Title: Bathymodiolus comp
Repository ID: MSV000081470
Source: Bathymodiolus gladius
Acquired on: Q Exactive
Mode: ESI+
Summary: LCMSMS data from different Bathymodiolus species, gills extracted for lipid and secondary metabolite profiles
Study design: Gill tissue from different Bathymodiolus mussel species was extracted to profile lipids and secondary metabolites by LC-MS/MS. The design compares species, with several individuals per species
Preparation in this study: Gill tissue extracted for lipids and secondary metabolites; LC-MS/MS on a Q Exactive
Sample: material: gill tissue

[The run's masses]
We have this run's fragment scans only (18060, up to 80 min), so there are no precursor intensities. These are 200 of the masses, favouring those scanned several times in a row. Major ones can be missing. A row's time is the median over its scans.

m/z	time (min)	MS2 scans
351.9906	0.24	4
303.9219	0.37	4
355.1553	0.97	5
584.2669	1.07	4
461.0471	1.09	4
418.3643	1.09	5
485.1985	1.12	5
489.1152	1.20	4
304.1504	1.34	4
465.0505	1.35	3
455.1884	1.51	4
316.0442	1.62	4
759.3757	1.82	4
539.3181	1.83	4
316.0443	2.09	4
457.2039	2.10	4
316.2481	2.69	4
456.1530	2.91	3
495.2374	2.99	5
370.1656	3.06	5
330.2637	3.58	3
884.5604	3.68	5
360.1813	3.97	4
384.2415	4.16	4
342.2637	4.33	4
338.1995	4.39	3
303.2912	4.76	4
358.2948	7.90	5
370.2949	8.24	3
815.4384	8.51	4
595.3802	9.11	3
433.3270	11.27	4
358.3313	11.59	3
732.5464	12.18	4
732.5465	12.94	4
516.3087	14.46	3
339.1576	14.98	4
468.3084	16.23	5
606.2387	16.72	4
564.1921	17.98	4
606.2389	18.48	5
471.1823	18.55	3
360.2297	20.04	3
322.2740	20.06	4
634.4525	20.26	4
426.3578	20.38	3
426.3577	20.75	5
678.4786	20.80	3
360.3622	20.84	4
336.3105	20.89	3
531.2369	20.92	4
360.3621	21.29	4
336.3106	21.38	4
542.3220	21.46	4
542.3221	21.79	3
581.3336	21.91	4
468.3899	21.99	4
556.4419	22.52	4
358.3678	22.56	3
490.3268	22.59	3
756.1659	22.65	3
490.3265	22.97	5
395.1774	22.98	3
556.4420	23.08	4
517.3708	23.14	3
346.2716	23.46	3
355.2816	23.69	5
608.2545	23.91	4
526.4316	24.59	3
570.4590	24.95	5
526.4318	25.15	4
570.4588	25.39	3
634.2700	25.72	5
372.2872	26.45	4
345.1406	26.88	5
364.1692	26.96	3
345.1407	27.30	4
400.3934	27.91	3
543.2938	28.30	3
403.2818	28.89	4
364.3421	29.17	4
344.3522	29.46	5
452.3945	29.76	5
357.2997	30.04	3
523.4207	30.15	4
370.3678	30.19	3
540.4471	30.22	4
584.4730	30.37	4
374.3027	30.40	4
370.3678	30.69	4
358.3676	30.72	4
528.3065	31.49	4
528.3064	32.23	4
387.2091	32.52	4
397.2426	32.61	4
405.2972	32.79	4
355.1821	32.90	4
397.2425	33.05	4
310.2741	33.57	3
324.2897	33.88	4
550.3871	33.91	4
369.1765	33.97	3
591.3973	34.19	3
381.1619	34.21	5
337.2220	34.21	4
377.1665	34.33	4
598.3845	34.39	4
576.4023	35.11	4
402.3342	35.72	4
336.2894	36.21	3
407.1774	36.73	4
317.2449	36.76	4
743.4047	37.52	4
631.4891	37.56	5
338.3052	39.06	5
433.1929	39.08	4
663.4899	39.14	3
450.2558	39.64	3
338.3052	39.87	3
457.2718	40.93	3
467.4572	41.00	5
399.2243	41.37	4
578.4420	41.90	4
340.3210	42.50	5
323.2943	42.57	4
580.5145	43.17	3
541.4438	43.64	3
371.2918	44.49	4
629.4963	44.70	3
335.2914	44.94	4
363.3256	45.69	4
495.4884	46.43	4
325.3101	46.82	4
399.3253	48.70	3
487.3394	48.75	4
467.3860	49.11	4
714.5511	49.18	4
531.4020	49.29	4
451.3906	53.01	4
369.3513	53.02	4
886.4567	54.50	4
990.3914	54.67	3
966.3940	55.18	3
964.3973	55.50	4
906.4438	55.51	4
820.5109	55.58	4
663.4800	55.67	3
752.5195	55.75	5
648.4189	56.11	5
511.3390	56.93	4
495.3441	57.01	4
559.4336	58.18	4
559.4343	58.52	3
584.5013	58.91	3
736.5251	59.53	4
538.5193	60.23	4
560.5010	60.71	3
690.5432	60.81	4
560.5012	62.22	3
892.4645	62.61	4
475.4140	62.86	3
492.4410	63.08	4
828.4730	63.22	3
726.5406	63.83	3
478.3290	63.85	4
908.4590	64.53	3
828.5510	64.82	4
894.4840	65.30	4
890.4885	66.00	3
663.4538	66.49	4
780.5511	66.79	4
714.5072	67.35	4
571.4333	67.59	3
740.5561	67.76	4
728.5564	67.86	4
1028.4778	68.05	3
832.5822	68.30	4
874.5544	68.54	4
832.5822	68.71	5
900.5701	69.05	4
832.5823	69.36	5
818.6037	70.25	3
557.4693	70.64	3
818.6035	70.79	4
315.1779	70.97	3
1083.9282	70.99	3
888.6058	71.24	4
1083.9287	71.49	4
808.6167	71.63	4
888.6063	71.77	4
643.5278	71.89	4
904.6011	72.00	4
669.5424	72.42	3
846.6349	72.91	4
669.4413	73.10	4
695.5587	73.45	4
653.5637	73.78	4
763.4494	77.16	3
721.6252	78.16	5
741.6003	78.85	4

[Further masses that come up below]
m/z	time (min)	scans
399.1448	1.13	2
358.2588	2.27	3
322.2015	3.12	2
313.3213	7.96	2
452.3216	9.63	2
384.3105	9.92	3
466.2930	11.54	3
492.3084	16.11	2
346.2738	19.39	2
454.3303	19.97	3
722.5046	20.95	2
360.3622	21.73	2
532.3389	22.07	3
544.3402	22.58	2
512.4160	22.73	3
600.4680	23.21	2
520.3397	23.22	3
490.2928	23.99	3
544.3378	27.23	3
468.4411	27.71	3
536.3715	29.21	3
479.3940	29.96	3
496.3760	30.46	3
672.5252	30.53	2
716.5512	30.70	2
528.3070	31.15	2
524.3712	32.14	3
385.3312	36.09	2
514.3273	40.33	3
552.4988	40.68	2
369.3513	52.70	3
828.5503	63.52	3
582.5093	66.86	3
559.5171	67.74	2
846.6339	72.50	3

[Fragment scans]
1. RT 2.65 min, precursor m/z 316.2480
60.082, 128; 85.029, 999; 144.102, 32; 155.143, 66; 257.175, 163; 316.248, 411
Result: CAR 10:0, C17H33NO4, [M+H]+ (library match).

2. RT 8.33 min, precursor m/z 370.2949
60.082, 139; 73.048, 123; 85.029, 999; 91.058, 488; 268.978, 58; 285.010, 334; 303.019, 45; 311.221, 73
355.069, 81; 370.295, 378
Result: [M+H]+ of CAR 14:1, C21H39NO4 (rule-based lipid annotation).

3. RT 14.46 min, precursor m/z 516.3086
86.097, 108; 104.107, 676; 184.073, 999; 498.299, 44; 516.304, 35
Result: Fragments are those of a lysophosphatidylcholine. Mass fits LPC 18:4, C26H46NO7P, as [M+H]+.

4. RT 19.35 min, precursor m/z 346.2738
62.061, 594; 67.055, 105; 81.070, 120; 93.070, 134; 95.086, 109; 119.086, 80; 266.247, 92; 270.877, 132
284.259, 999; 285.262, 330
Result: Lipid: NAE 20:5 (C22H35NO2, [M+H]+).

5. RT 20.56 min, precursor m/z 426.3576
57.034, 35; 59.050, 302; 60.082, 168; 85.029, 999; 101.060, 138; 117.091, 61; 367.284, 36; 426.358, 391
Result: Lipid: CAR 18:1 (C25H47NO4, [M+H]+).

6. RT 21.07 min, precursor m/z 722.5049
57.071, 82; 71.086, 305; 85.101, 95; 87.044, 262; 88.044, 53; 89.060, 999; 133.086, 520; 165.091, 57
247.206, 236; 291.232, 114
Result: [M+NH4]+ of C37H68O12; a weak lead is CCCCCCCCCc1ccc(OCCOCCOCCOCCOCCOCCOCCOCCOCCOCCOCCO)cc1 or something close to it. Likely class: Phenol ethers.
Structure candidates for C37H68O12 [M+NH4]+, most likely first: CCCCCCCCCc1ccc(OCCOCCOCCOCCOCCOCCOCCOCCOCCOCCOCCO)cc1 37% | CCCCCCC(C)(C)c1ccc(OCCOCCOCCOCCOCCOCCOCCOCCOCCOCCOCCO)cc1 11% | CCC(C)CCC(CC)c1ccc(OCCOCCOCCOCCOCCOCCOCCOCCOCCOCCOCCO)cc1 6% | other 46%

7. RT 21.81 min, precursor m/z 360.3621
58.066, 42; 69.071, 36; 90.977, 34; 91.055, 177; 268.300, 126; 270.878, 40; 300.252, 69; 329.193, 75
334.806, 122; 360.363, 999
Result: [M]+ of C25H46N; probably Cetalkonium, CCCCCCCCCCCCCCCC[N+](C)(C)Cc1ccccc1 or a near isomer.

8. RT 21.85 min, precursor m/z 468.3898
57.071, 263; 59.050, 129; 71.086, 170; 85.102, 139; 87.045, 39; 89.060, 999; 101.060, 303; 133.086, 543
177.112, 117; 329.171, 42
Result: [M+NH4]+ of C24H50O7; a weak lead is Hexaethylene glycol monododecyl ether, CCCCCCCCCCCCOCCOCCOCCOCCOCCOCCO or something close to it.

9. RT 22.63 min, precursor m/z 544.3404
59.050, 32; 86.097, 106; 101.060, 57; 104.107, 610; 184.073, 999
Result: LPC 20:4, C28H50NO7P, [M+H]+; lysophosphatidylcholine by its class-specific fragments.

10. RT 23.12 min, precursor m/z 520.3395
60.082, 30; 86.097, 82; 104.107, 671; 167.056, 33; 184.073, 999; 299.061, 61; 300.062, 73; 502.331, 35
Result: Level 3: LPC 18:2 | C26H50NO7P | [M+H]+.

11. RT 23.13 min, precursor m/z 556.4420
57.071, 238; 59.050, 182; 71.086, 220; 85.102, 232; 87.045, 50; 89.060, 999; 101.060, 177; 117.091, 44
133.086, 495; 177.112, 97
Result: [M+NH4]+ of C28H58O9; probably Octaethylene glycol monododecyl ether, CCCCCCCCCCCCOCCOCCOCCOCCOCCOCCOCCOCCO or a near isomer. Likely class: Organooxygen compounds.

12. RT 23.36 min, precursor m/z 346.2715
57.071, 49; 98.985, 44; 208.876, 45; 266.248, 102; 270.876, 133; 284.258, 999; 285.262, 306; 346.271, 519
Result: Probably NAE 18:2, C20H37NO2, as [M+Na]+. This ion alone may not settle the call.

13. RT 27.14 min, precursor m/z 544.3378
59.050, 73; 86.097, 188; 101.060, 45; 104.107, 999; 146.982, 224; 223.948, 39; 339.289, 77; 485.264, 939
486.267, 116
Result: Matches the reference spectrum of LPC 18:1: C26H52NO7P, ion [M+Na]+. Double-bond position and branching are not determined.

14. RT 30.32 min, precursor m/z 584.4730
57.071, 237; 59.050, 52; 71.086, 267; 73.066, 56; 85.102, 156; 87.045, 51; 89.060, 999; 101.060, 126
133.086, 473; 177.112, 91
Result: [M+NH4]+ of C30H62O9; a weak lead is CCCCCCCCCCCCCCOCCOCCOCCOCCOCCOCCOCCOCCO or something close to it. Likely class: Organooxygen compounds.

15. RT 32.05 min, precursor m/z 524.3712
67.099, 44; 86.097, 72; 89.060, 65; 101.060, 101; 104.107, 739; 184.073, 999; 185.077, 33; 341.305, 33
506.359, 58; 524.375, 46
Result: Fragments are those of a lysophosphatidylcholine. Mass fits LPC 18:0, C26H54NO7P, as [M+H]+.

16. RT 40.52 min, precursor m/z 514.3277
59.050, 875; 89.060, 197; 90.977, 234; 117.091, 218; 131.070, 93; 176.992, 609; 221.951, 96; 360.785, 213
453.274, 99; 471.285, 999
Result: Tentatively the lipid LPE O-20:2 (C25H50NO6P, [M+Na]+).

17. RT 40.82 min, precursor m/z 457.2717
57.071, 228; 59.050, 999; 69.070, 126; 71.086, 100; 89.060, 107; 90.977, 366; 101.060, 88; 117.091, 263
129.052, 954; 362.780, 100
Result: [M+K]+ of C26H42O4; a weak lead is Diisononyl phthalate, CC(C)CCCCCCOC(=O)c1ccccc1C(=O)OCCCCCCC(C)C or something close to it. This ion alone may not settle the call.

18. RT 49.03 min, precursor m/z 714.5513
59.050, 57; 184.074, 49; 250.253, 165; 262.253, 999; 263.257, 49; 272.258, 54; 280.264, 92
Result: Probably HexCer 34:2;O3, C40H75NO9, as [M+H]+.

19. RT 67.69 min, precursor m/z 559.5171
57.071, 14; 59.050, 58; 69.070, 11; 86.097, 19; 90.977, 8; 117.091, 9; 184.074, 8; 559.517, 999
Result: [M+Na]+ of C34H68N2O2; a weak lead is N-[2-(hexadecanoylamino)ethyl]hexadecanamide, CCCCCCCCCCCCCCCC(=O)NCCNC(=O)CCCCCCCCCCCCCCC or something close to it. Likely class: Fatty Acyls. This ion alone may not settle the call.

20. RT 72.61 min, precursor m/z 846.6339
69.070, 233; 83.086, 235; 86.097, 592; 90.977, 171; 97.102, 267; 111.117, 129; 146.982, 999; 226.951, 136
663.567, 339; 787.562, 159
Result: Probably PC O-40:4, C48H90NO7P, as [M+Na]+. This ion alone may not settle the call.

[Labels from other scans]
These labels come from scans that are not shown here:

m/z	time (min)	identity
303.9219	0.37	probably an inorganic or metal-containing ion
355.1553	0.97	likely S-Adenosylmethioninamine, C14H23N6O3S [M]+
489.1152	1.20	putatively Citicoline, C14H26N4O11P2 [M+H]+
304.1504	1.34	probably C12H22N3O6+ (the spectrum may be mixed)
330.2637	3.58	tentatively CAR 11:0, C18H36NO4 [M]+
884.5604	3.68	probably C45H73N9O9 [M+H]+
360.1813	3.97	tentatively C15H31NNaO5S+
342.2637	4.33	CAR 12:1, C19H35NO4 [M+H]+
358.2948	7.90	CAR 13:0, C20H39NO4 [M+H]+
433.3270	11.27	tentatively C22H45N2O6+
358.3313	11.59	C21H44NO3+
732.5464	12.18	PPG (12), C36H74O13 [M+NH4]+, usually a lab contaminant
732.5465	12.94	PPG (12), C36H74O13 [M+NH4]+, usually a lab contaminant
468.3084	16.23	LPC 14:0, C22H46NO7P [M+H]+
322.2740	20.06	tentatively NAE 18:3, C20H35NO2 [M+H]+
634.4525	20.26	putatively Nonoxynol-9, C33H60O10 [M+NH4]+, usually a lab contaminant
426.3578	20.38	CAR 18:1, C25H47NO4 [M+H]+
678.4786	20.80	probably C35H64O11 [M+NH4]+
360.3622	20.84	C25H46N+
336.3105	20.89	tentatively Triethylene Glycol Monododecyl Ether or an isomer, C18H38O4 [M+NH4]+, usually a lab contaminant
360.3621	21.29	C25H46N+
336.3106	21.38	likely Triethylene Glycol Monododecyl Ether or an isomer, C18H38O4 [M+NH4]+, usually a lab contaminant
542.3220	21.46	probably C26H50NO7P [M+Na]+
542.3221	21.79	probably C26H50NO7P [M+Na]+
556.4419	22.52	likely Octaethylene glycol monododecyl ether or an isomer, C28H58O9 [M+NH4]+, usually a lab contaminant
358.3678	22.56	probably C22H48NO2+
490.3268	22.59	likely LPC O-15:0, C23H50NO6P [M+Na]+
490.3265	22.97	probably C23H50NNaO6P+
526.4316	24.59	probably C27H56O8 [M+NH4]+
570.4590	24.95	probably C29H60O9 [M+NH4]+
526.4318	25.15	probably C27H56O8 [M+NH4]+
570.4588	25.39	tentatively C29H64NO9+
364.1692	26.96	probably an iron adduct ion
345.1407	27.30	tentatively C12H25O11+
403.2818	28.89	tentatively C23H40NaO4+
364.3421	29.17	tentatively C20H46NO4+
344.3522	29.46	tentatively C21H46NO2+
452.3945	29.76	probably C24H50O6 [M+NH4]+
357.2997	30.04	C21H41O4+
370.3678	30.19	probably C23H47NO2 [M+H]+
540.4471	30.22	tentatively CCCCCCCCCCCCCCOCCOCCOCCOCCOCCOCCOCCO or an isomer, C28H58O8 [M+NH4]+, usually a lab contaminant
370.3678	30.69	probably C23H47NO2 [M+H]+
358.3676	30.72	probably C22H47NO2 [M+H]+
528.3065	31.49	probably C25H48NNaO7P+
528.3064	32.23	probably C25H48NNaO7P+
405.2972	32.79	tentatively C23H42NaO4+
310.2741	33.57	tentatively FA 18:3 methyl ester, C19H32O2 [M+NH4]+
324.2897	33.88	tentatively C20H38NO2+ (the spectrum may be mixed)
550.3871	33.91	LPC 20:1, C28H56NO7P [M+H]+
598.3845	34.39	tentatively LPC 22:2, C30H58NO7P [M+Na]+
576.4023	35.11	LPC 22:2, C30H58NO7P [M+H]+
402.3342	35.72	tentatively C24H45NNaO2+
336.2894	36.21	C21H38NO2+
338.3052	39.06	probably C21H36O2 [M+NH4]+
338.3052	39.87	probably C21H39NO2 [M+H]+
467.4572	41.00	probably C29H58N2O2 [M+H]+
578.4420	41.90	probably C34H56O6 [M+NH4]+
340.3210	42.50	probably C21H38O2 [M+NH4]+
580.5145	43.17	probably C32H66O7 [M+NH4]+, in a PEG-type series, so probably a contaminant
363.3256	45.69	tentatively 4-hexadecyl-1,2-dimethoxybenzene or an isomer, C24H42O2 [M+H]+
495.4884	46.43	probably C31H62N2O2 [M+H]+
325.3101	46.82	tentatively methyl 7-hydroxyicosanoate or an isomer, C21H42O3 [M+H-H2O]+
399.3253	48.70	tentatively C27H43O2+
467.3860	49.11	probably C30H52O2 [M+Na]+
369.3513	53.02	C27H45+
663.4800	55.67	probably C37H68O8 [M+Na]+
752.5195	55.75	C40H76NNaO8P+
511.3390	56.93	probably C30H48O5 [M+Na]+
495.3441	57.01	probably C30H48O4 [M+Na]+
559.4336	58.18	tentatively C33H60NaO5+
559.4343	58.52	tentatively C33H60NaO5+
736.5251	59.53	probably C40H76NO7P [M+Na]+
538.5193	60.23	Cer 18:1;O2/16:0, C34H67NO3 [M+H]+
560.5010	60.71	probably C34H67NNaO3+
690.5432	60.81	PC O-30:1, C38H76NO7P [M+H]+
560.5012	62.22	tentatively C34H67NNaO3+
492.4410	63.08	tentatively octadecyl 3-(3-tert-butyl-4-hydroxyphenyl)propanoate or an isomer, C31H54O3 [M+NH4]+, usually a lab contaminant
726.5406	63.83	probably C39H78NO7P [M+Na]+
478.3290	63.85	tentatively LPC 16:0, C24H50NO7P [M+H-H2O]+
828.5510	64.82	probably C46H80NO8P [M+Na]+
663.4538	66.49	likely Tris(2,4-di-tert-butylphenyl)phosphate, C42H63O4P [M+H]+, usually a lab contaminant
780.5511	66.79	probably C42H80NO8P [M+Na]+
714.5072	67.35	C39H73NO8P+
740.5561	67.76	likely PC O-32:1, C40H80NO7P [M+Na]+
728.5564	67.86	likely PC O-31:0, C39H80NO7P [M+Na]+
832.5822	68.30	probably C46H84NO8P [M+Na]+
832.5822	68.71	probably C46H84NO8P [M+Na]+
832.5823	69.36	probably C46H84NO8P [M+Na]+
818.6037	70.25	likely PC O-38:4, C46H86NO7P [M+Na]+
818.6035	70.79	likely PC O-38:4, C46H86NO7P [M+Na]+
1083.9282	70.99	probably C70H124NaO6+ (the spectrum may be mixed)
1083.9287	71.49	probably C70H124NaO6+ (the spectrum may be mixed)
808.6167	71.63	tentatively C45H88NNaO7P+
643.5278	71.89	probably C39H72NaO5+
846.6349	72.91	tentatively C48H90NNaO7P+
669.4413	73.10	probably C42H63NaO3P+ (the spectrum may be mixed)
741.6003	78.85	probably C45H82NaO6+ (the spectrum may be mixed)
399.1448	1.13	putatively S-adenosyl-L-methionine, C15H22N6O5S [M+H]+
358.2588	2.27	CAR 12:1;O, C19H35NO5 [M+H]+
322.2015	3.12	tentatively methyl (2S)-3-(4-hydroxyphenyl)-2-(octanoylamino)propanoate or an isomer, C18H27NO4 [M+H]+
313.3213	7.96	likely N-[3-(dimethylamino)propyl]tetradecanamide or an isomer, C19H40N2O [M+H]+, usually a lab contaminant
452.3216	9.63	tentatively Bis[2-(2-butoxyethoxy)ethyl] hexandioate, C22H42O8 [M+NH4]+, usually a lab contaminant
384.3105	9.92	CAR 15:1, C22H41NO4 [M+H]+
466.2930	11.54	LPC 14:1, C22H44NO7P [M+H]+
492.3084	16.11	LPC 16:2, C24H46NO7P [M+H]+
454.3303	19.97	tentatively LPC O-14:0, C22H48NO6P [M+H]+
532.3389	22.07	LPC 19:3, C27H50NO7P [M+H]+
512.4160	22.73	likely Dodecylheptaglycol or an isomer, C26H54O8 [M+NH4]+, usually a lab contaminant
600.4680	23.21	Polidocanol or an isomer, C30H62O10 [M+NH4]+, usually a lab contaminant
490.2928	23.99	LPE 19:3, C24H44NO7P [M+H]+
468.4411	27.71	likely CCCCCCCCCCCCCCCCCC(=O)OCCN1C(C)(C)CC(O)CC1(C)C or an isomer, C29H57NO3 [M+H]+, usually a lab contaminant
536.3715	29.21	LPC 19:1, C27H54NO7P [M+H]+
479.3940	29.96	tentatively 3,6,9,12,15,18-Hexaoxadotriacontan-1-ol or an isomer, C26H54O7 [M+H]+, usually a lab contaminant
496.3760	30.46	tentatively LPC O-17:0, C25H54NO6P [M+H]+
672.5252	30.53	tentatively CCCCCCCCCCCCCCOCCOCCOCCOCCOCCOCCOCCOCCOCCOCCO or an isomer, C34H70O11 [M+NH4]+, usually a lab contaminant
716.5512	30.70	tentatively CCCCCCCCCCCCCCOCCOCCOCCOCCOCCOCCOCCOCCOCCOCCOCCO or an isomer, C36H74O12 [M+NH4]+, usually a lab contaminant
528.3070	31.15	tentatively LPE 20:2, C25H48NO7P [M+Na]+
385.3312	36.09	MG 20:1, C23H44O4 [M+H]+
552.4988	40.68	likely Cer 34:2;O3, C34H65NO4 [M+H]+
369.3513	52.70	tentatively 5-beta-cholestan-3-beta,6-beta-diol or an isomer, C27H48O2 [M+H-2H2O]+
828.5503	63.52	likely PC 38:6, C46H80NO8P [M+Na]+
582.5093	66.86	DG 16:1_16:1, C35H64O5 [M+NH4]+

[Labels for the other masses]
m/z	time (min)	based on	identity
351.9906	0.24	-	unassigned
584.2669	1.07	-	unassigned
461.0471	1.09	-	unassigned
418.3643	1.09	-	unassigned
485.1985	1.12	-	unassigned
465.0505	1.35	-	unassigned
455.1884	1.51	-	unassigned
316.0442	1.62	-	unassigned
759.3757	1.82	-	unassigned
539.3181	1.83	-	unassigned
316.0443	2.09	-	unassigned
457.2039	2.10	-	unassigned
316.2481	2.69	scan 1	putatively CAR 10:0, C17H33NO4 [M+H]+
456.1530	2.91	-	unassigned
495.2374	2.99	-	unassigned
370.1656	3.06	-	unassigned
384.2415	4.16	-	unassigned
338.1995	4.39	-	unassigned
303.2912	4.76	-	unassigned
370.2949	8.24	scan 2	CAR 14:1, C21H39NO4 [M+H]+
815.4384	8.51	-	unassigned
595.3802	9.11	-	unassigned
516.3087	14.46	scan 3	LPC 18:4, C26H46NO7P [M+H]+
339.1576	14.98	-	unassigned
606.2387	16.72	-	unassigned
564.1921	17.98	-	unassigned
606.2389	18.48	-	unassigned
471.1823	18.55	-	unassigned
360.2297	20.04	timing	probably [M+K]+ of the molecule that gives 322.2740 (tentatively NAE 18:3)
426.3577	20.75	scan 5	CAR 18:1, C25H47NO4 [M+H]+
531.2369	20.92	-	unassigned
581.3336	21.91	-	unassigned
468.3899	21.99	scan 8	tentatively Hexaethylene glycol monododecyl ether or an isomer, C24H50O7 [M+NH4]+, usually a lab contaminant
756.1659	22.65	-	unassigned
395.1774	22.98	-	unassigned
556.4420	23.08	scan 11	likely Octaethylene glycol monododecyl ether or an isomer, C28H58O9 [M+NH4]+, usually a lab contaminant
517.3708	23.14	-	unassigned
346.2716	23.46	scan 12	likely NAE 18:2, C20H37NO2 [M+Na]+
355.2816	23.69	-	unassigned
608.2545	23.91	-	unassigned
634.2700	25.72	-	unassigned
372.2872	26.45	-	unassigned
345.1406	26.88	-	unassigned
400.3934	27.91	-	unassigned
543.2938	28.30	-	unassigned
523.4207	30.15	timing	probably [M+H]+ of the molecule that gives 540.4471 (tentatively CCCCCCCCCCCCCCOCCOCCOCCOCCOCCOCCOCCO or an isomer), usually a lab contaminant
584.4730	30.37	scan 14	tentatively CCCCCCCCCCCCCCOCCOCCOCCOCCOCCOCCOCCOCCO or an isomer, C30H62O9 [M+NH4]+, usually a lab contaminant
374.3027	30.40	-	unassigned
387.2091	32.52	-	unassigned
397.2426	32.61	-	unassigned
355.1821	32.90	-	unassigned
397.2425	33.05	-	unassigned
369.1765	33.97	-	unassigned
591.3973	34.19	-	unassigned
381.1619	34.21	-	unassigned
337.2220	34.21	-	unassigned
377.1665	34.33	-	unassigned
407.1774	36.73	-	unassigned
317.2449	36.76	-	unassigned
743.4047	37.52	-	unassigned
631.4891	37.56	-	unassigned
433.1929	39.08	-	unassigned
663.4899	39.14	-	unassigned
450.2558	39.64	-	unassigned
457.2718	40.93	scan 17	tentatively Diisononyl phthalate or an isomer, C26H42O4 [M+K]+, usually a lab contaminant
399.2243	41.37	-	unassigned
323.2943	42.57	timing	probably [M+H]+ of the molecule that gives 340.3210 (C21H38O2)
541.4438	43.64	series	likely a PEG-type polymer or detergent, one of a series 44.026 Da apart in neutral mass
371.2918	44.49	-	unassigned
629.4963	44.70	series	likely a PEG-type polymer or detergent, one of a series 44.026 Da apart in neutral mass
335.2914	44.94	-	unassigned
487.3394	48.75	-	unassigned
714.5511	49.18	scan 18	likely HexCer 34:2;O3, C40H75NO9 [M+H]+
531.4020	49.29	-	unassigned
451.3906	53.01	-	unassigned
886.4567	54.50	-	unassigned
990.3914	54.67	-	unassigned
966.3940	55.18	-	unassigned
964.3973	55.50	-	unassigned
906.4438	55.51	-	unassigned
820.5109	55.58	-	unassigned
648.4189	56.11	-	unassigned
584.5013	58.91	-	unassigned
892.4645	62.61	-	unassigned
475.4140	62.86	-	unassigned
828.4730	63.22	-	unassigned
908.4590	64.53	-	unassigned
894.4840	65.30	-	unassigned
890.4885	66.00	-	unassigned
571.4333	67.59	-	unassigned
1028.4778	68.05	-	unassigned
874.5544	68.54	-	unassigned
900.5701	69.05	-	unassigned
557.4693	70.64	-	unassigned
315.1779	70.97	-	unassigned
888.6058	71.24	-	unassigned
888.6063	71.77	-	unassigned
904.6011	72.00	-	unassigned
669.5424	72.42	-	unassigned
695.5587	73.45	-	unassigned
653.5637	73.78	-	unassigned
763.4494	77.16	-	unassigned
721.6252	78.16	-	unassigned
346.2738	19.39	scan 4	NAE 20:5, C22H35NO2 [M+H]+
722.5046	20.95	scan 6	tentatively CCCCCCCCCc1ccc(OCCOCCOCCOCCOCCOCCOCCOCCOCCOCCOCCO)cc1 or an isomer, C37H68O12 [M+NH4]+, usually a lab contaminant
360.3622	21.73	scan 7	likely Cetalkonium or an isomer, C25H46N [M]+, usually a lab contaminant
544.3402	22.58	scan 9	LPC 20:4, C28H50NO7P [M+H]+
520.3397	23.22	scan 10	LPC 18:2, C26H50NO7P [M+H]+
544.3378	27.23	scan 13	putatively LPC 18:1, C26H52NO7P [M+Na]+
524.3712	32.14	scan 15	LPC 18:0, C26H54NO7P [M+H]+
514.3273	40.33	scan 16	tentatively LPE O-20:2, C25H50NO6P [M+Na]+
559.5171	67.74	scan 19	tentatively N-[2-(hexadecanoylamino)ethyl]hexadecanamide or an isomer, C34H68N2O2 [M+Na]+, usually a lab contaminant
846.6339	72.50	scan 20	likely PC O-40:4, C48H90NO7P [M+Na]+

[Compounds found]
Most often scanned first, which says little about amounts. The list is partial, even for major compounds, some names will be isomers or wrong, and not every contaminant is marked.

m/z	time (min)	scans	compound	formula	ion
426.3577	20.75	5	CAR 18:1	C25H47NO4	[M+H]+
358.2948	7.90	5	CAR 13:0	C20H39NO4	[M+H]+
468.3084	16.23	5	LPC 14:0	C22H46NO7P	[M+H]+
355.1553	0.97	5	likely S-Adenosylmethioninamine	C14H23N6O3S	[M]+
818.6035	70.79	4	likely PC O-38:4	C46H86NO7P	[M+Na]+
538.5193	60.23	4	Cer 18:1;O2/16:0	C34H67NO3	[M+H]+
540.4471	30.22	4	tentatively CCCCCCCCCCCCCCOCCOCCOCCOCCOCCOCCOCCO or an isomer, usually a lab contaminant	C28H58O8	[M+NH4]+
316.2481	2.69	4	putatively CAR 10:0	C17H33NO4	[M+H]+
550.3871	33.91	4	LPC 20:1	C28H56NO7P	[M+H]+
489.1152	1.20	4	putatively Citicoline	C14H26N4O11P2	[M+H]+
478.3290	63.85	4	tentatively LPC 16:0	C24H50NO7P	[M+H-H2O]+
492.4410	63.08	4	tentatively octadecyl 3-(3-tert-butyl-4-hydroxyphenyl)propanoate or an isomer, usually a lab contaminant	C31H54O3	[M+NH4]+
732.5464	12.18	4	PPG (12), usually a lab contaminant	C36H74O13	[M+NH4]+
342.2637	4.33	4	CAR 12:1	C19H35NO4	[M+H]+
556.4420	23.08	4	likely Octaethylene glycol monododecyl ether or an isomer, usually a lab contaminant	C28H58O9	[M+NH4]+
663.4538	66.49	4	likely Tris(2,4-di-tert-butylphenyl)phosphate, usually a lab contaminant	C42H63O4P	[M+H]+
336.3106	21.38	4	likely Triethylene Glycol Monododecyl Ether or an isomer, usually a lab contaminant	C18H38O4	[M+NH4]+
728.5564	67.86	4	likely PC O-31:0	C39H80NO7P	[M+Na]+
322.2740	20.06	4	tentatively NAE 18:3	C20H35NO2	[M+H]+
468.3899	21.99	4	tentatively Hexaethylene glycol monododecyl ether or an isomer, usually a lab contaminant	C24H50O7	[M+NH4]+
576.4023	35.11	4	LPC 22:2	C30H58NO7P	[M+H]+
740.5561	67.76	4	likely PC O-32:1	C40H80NO7P	[M+Na]+
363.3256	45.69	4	tentatively 4-hexadecyl-1,2-dimethoxybenzene or an isomer	C24H42O2	[M+H]+
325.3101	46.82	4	tentatively methyl 7-hydroxyicosanoate or an isomer	C21H42O3	[M+H-H2O]+
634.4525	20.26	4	putatively Nonoxynol-9, usually a lab contaminant	C33H60O10	[M+NH4]+
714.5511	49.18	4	likely HexCer 34:2;O3	C40H75NO9	[M+H]+
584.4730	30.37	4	tentatively CCCCCCCCCCCCCCOCCOCCOCCOCCOCCOCCOCCOCCO or an isomer, usually a lab contaminant	C30H62O9	[M+NH4]+
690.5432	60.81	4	PC O-30:1	C38H76NO7P	[M+H]+
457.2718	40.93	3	tentatively Diisononyl phthalate or an isomer, usually a lab contaminant	C26H42O4	[M+K]+
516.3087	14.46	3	LPC 18:4	C26H46NO7P	[M+H]+
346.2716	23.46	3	likely NAE 18:2	C20H37NO2	[M+Na]+
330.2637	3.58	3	tentatively CAR 11:0	C18H36NO4	[M]+
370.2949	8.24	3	CAR 14:1	C21H39NO4	[M+H]+
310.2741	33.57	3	tentatively FA 18:3 methyl ester	C19H32O2	[M+NH4]+
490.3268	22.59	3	likely LPC O-15:0	C23H50NO6P	[M+Na]+
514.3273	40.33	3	tentatively LPE O-20:2	C25H50NO6P	[M+Na]+
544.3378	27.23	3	putatively LPC 18:1	C26H52NO7P	[M+Na]+
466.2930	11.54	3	LPC 14:1	C22H44NO7P	[M+H]+
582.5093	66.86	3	DG 16:1_16:1	C35H64O5	[M+NH4]+
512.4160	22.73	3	likely Dodecylheptaglycol or an isomer, usually a lab contaminant	C26H54O8	[M+NH4]+
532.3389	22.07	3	LPC 19:3	C27H50NO7P	[M+H]+
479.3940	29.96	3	tentatively 3,6,9,12,15,18-Hexaoxadotriacontan-1-ol or an isomer, usually a lab contaminant	C26H54O7	[M+H]+
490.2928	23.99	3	LPE 19:3	C24H44NO7P	[M+H]+
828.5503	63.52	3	likely PC 38:6	C46H80NO8P	[M+Na]+
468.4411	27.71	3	likely CCCCCCCCCCCCCCCCCC(=O)OCCN1C(C)(C)CC(O)CC1(C)C or an isomer, usually a lab contaminant	C29H57NO3	[M+H]+
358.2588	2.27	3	CAR 12:1;O	C19H35NO5	[M+H]+
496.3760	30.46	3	tentatively LPC O-17:0	C25H54NO6P	[M+H]+
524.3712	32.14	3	LPC 18:0	C26H54NO7P	[M+H]+
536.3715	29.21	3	LPC 19:1	C27H54NO7P	[M+H]+
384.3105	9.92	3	CAR 15:1	C22H41NO4	[M+H]+
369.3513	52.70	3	tentatively 5-beta-cholestan-3-beta,6-beta-diol or an isomer	C27H48O2	[M+H-2H2O]+
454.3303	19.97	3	tentatively LPC O-14:0	C22H48NO6P	[M+H]+
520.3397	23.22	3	LPC 18:2	C26H50NO7P	[M+H]+
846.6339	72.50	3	likely PC O-40:4	C48H90NO7P	[M+Na]+
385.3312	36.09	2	MG 20:1	C23H44O4	[M+H]+
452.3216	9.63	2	tentatively Bis[2-(2-butoxyethoxy)ethyl] hexandioate, usually a lab contaminant	C22H42O8	[M+NH4]+
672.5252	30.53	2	tentatively CCCCCCCCCCCCCCOCCOCCOCCOCCOCCOCCOCCOCCOCCOCCO or an isomer, usually a lab contaminant	C34H70O11	[M+NH4]+
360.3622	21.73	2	likely Cetalkonium or an isomer, usually a lab contaminant	C25H46N	[M]+
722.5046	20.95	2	tentatively CCCCCCCCCc1ccc(OCCOCCOCCOCCOCCOCCOCCOCCOCCOCCOCCO)cc1 or an isomer, usually a lab contaminant	C37H68O12	[M+NH4]+
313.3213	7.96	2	likely N-[3-(dimethylamino)propyl]tetradecanamide or an isomer, usually a lab contaminant	C19H40N2O	[M+H]+
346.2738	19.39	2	NAE 20:5	C22H35NO2	[M+H]+
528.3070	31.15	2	tentatively LPE 20:2	C25H48NO7P	[M+Na]+
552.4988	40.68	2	likely Cer 34:2;O3	C34H65NO4	[M+H]+
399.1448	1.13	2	putatively S-adenosyl-L-methionine	C15H22N6O5S	[M+H]+
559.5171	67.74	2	tentatively N-[2-(hexadecanoylamino)ethyl]hexadecanamide or an isomer, usually a lab contaminant	C34H68N2O2	[M+Na]+
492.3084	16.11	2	LPC 16:2	C24H46NO7P	[M+H]+
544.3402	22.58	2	LPC 20:4	C28H50NO7P	[M+H]+
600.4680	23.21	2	Polidocanol or an isomer, usually a lab contaminant	C30H62O10	[M+NH4]+
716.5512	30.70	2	tentatively CCCCCCCCCCCCCCOCCOCCOCCOCCOCCOCCOCCOCCOCCOCCOCCO or an isomer, usually a lab contaminant	C36H74O12	[M+NH4]+
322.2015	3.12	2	tentatively methyl (2S)-3-(4-hydroxyphenyl)-2-(octanoylamino)propanoate or an isomer	C18H27NO4	[M+H]+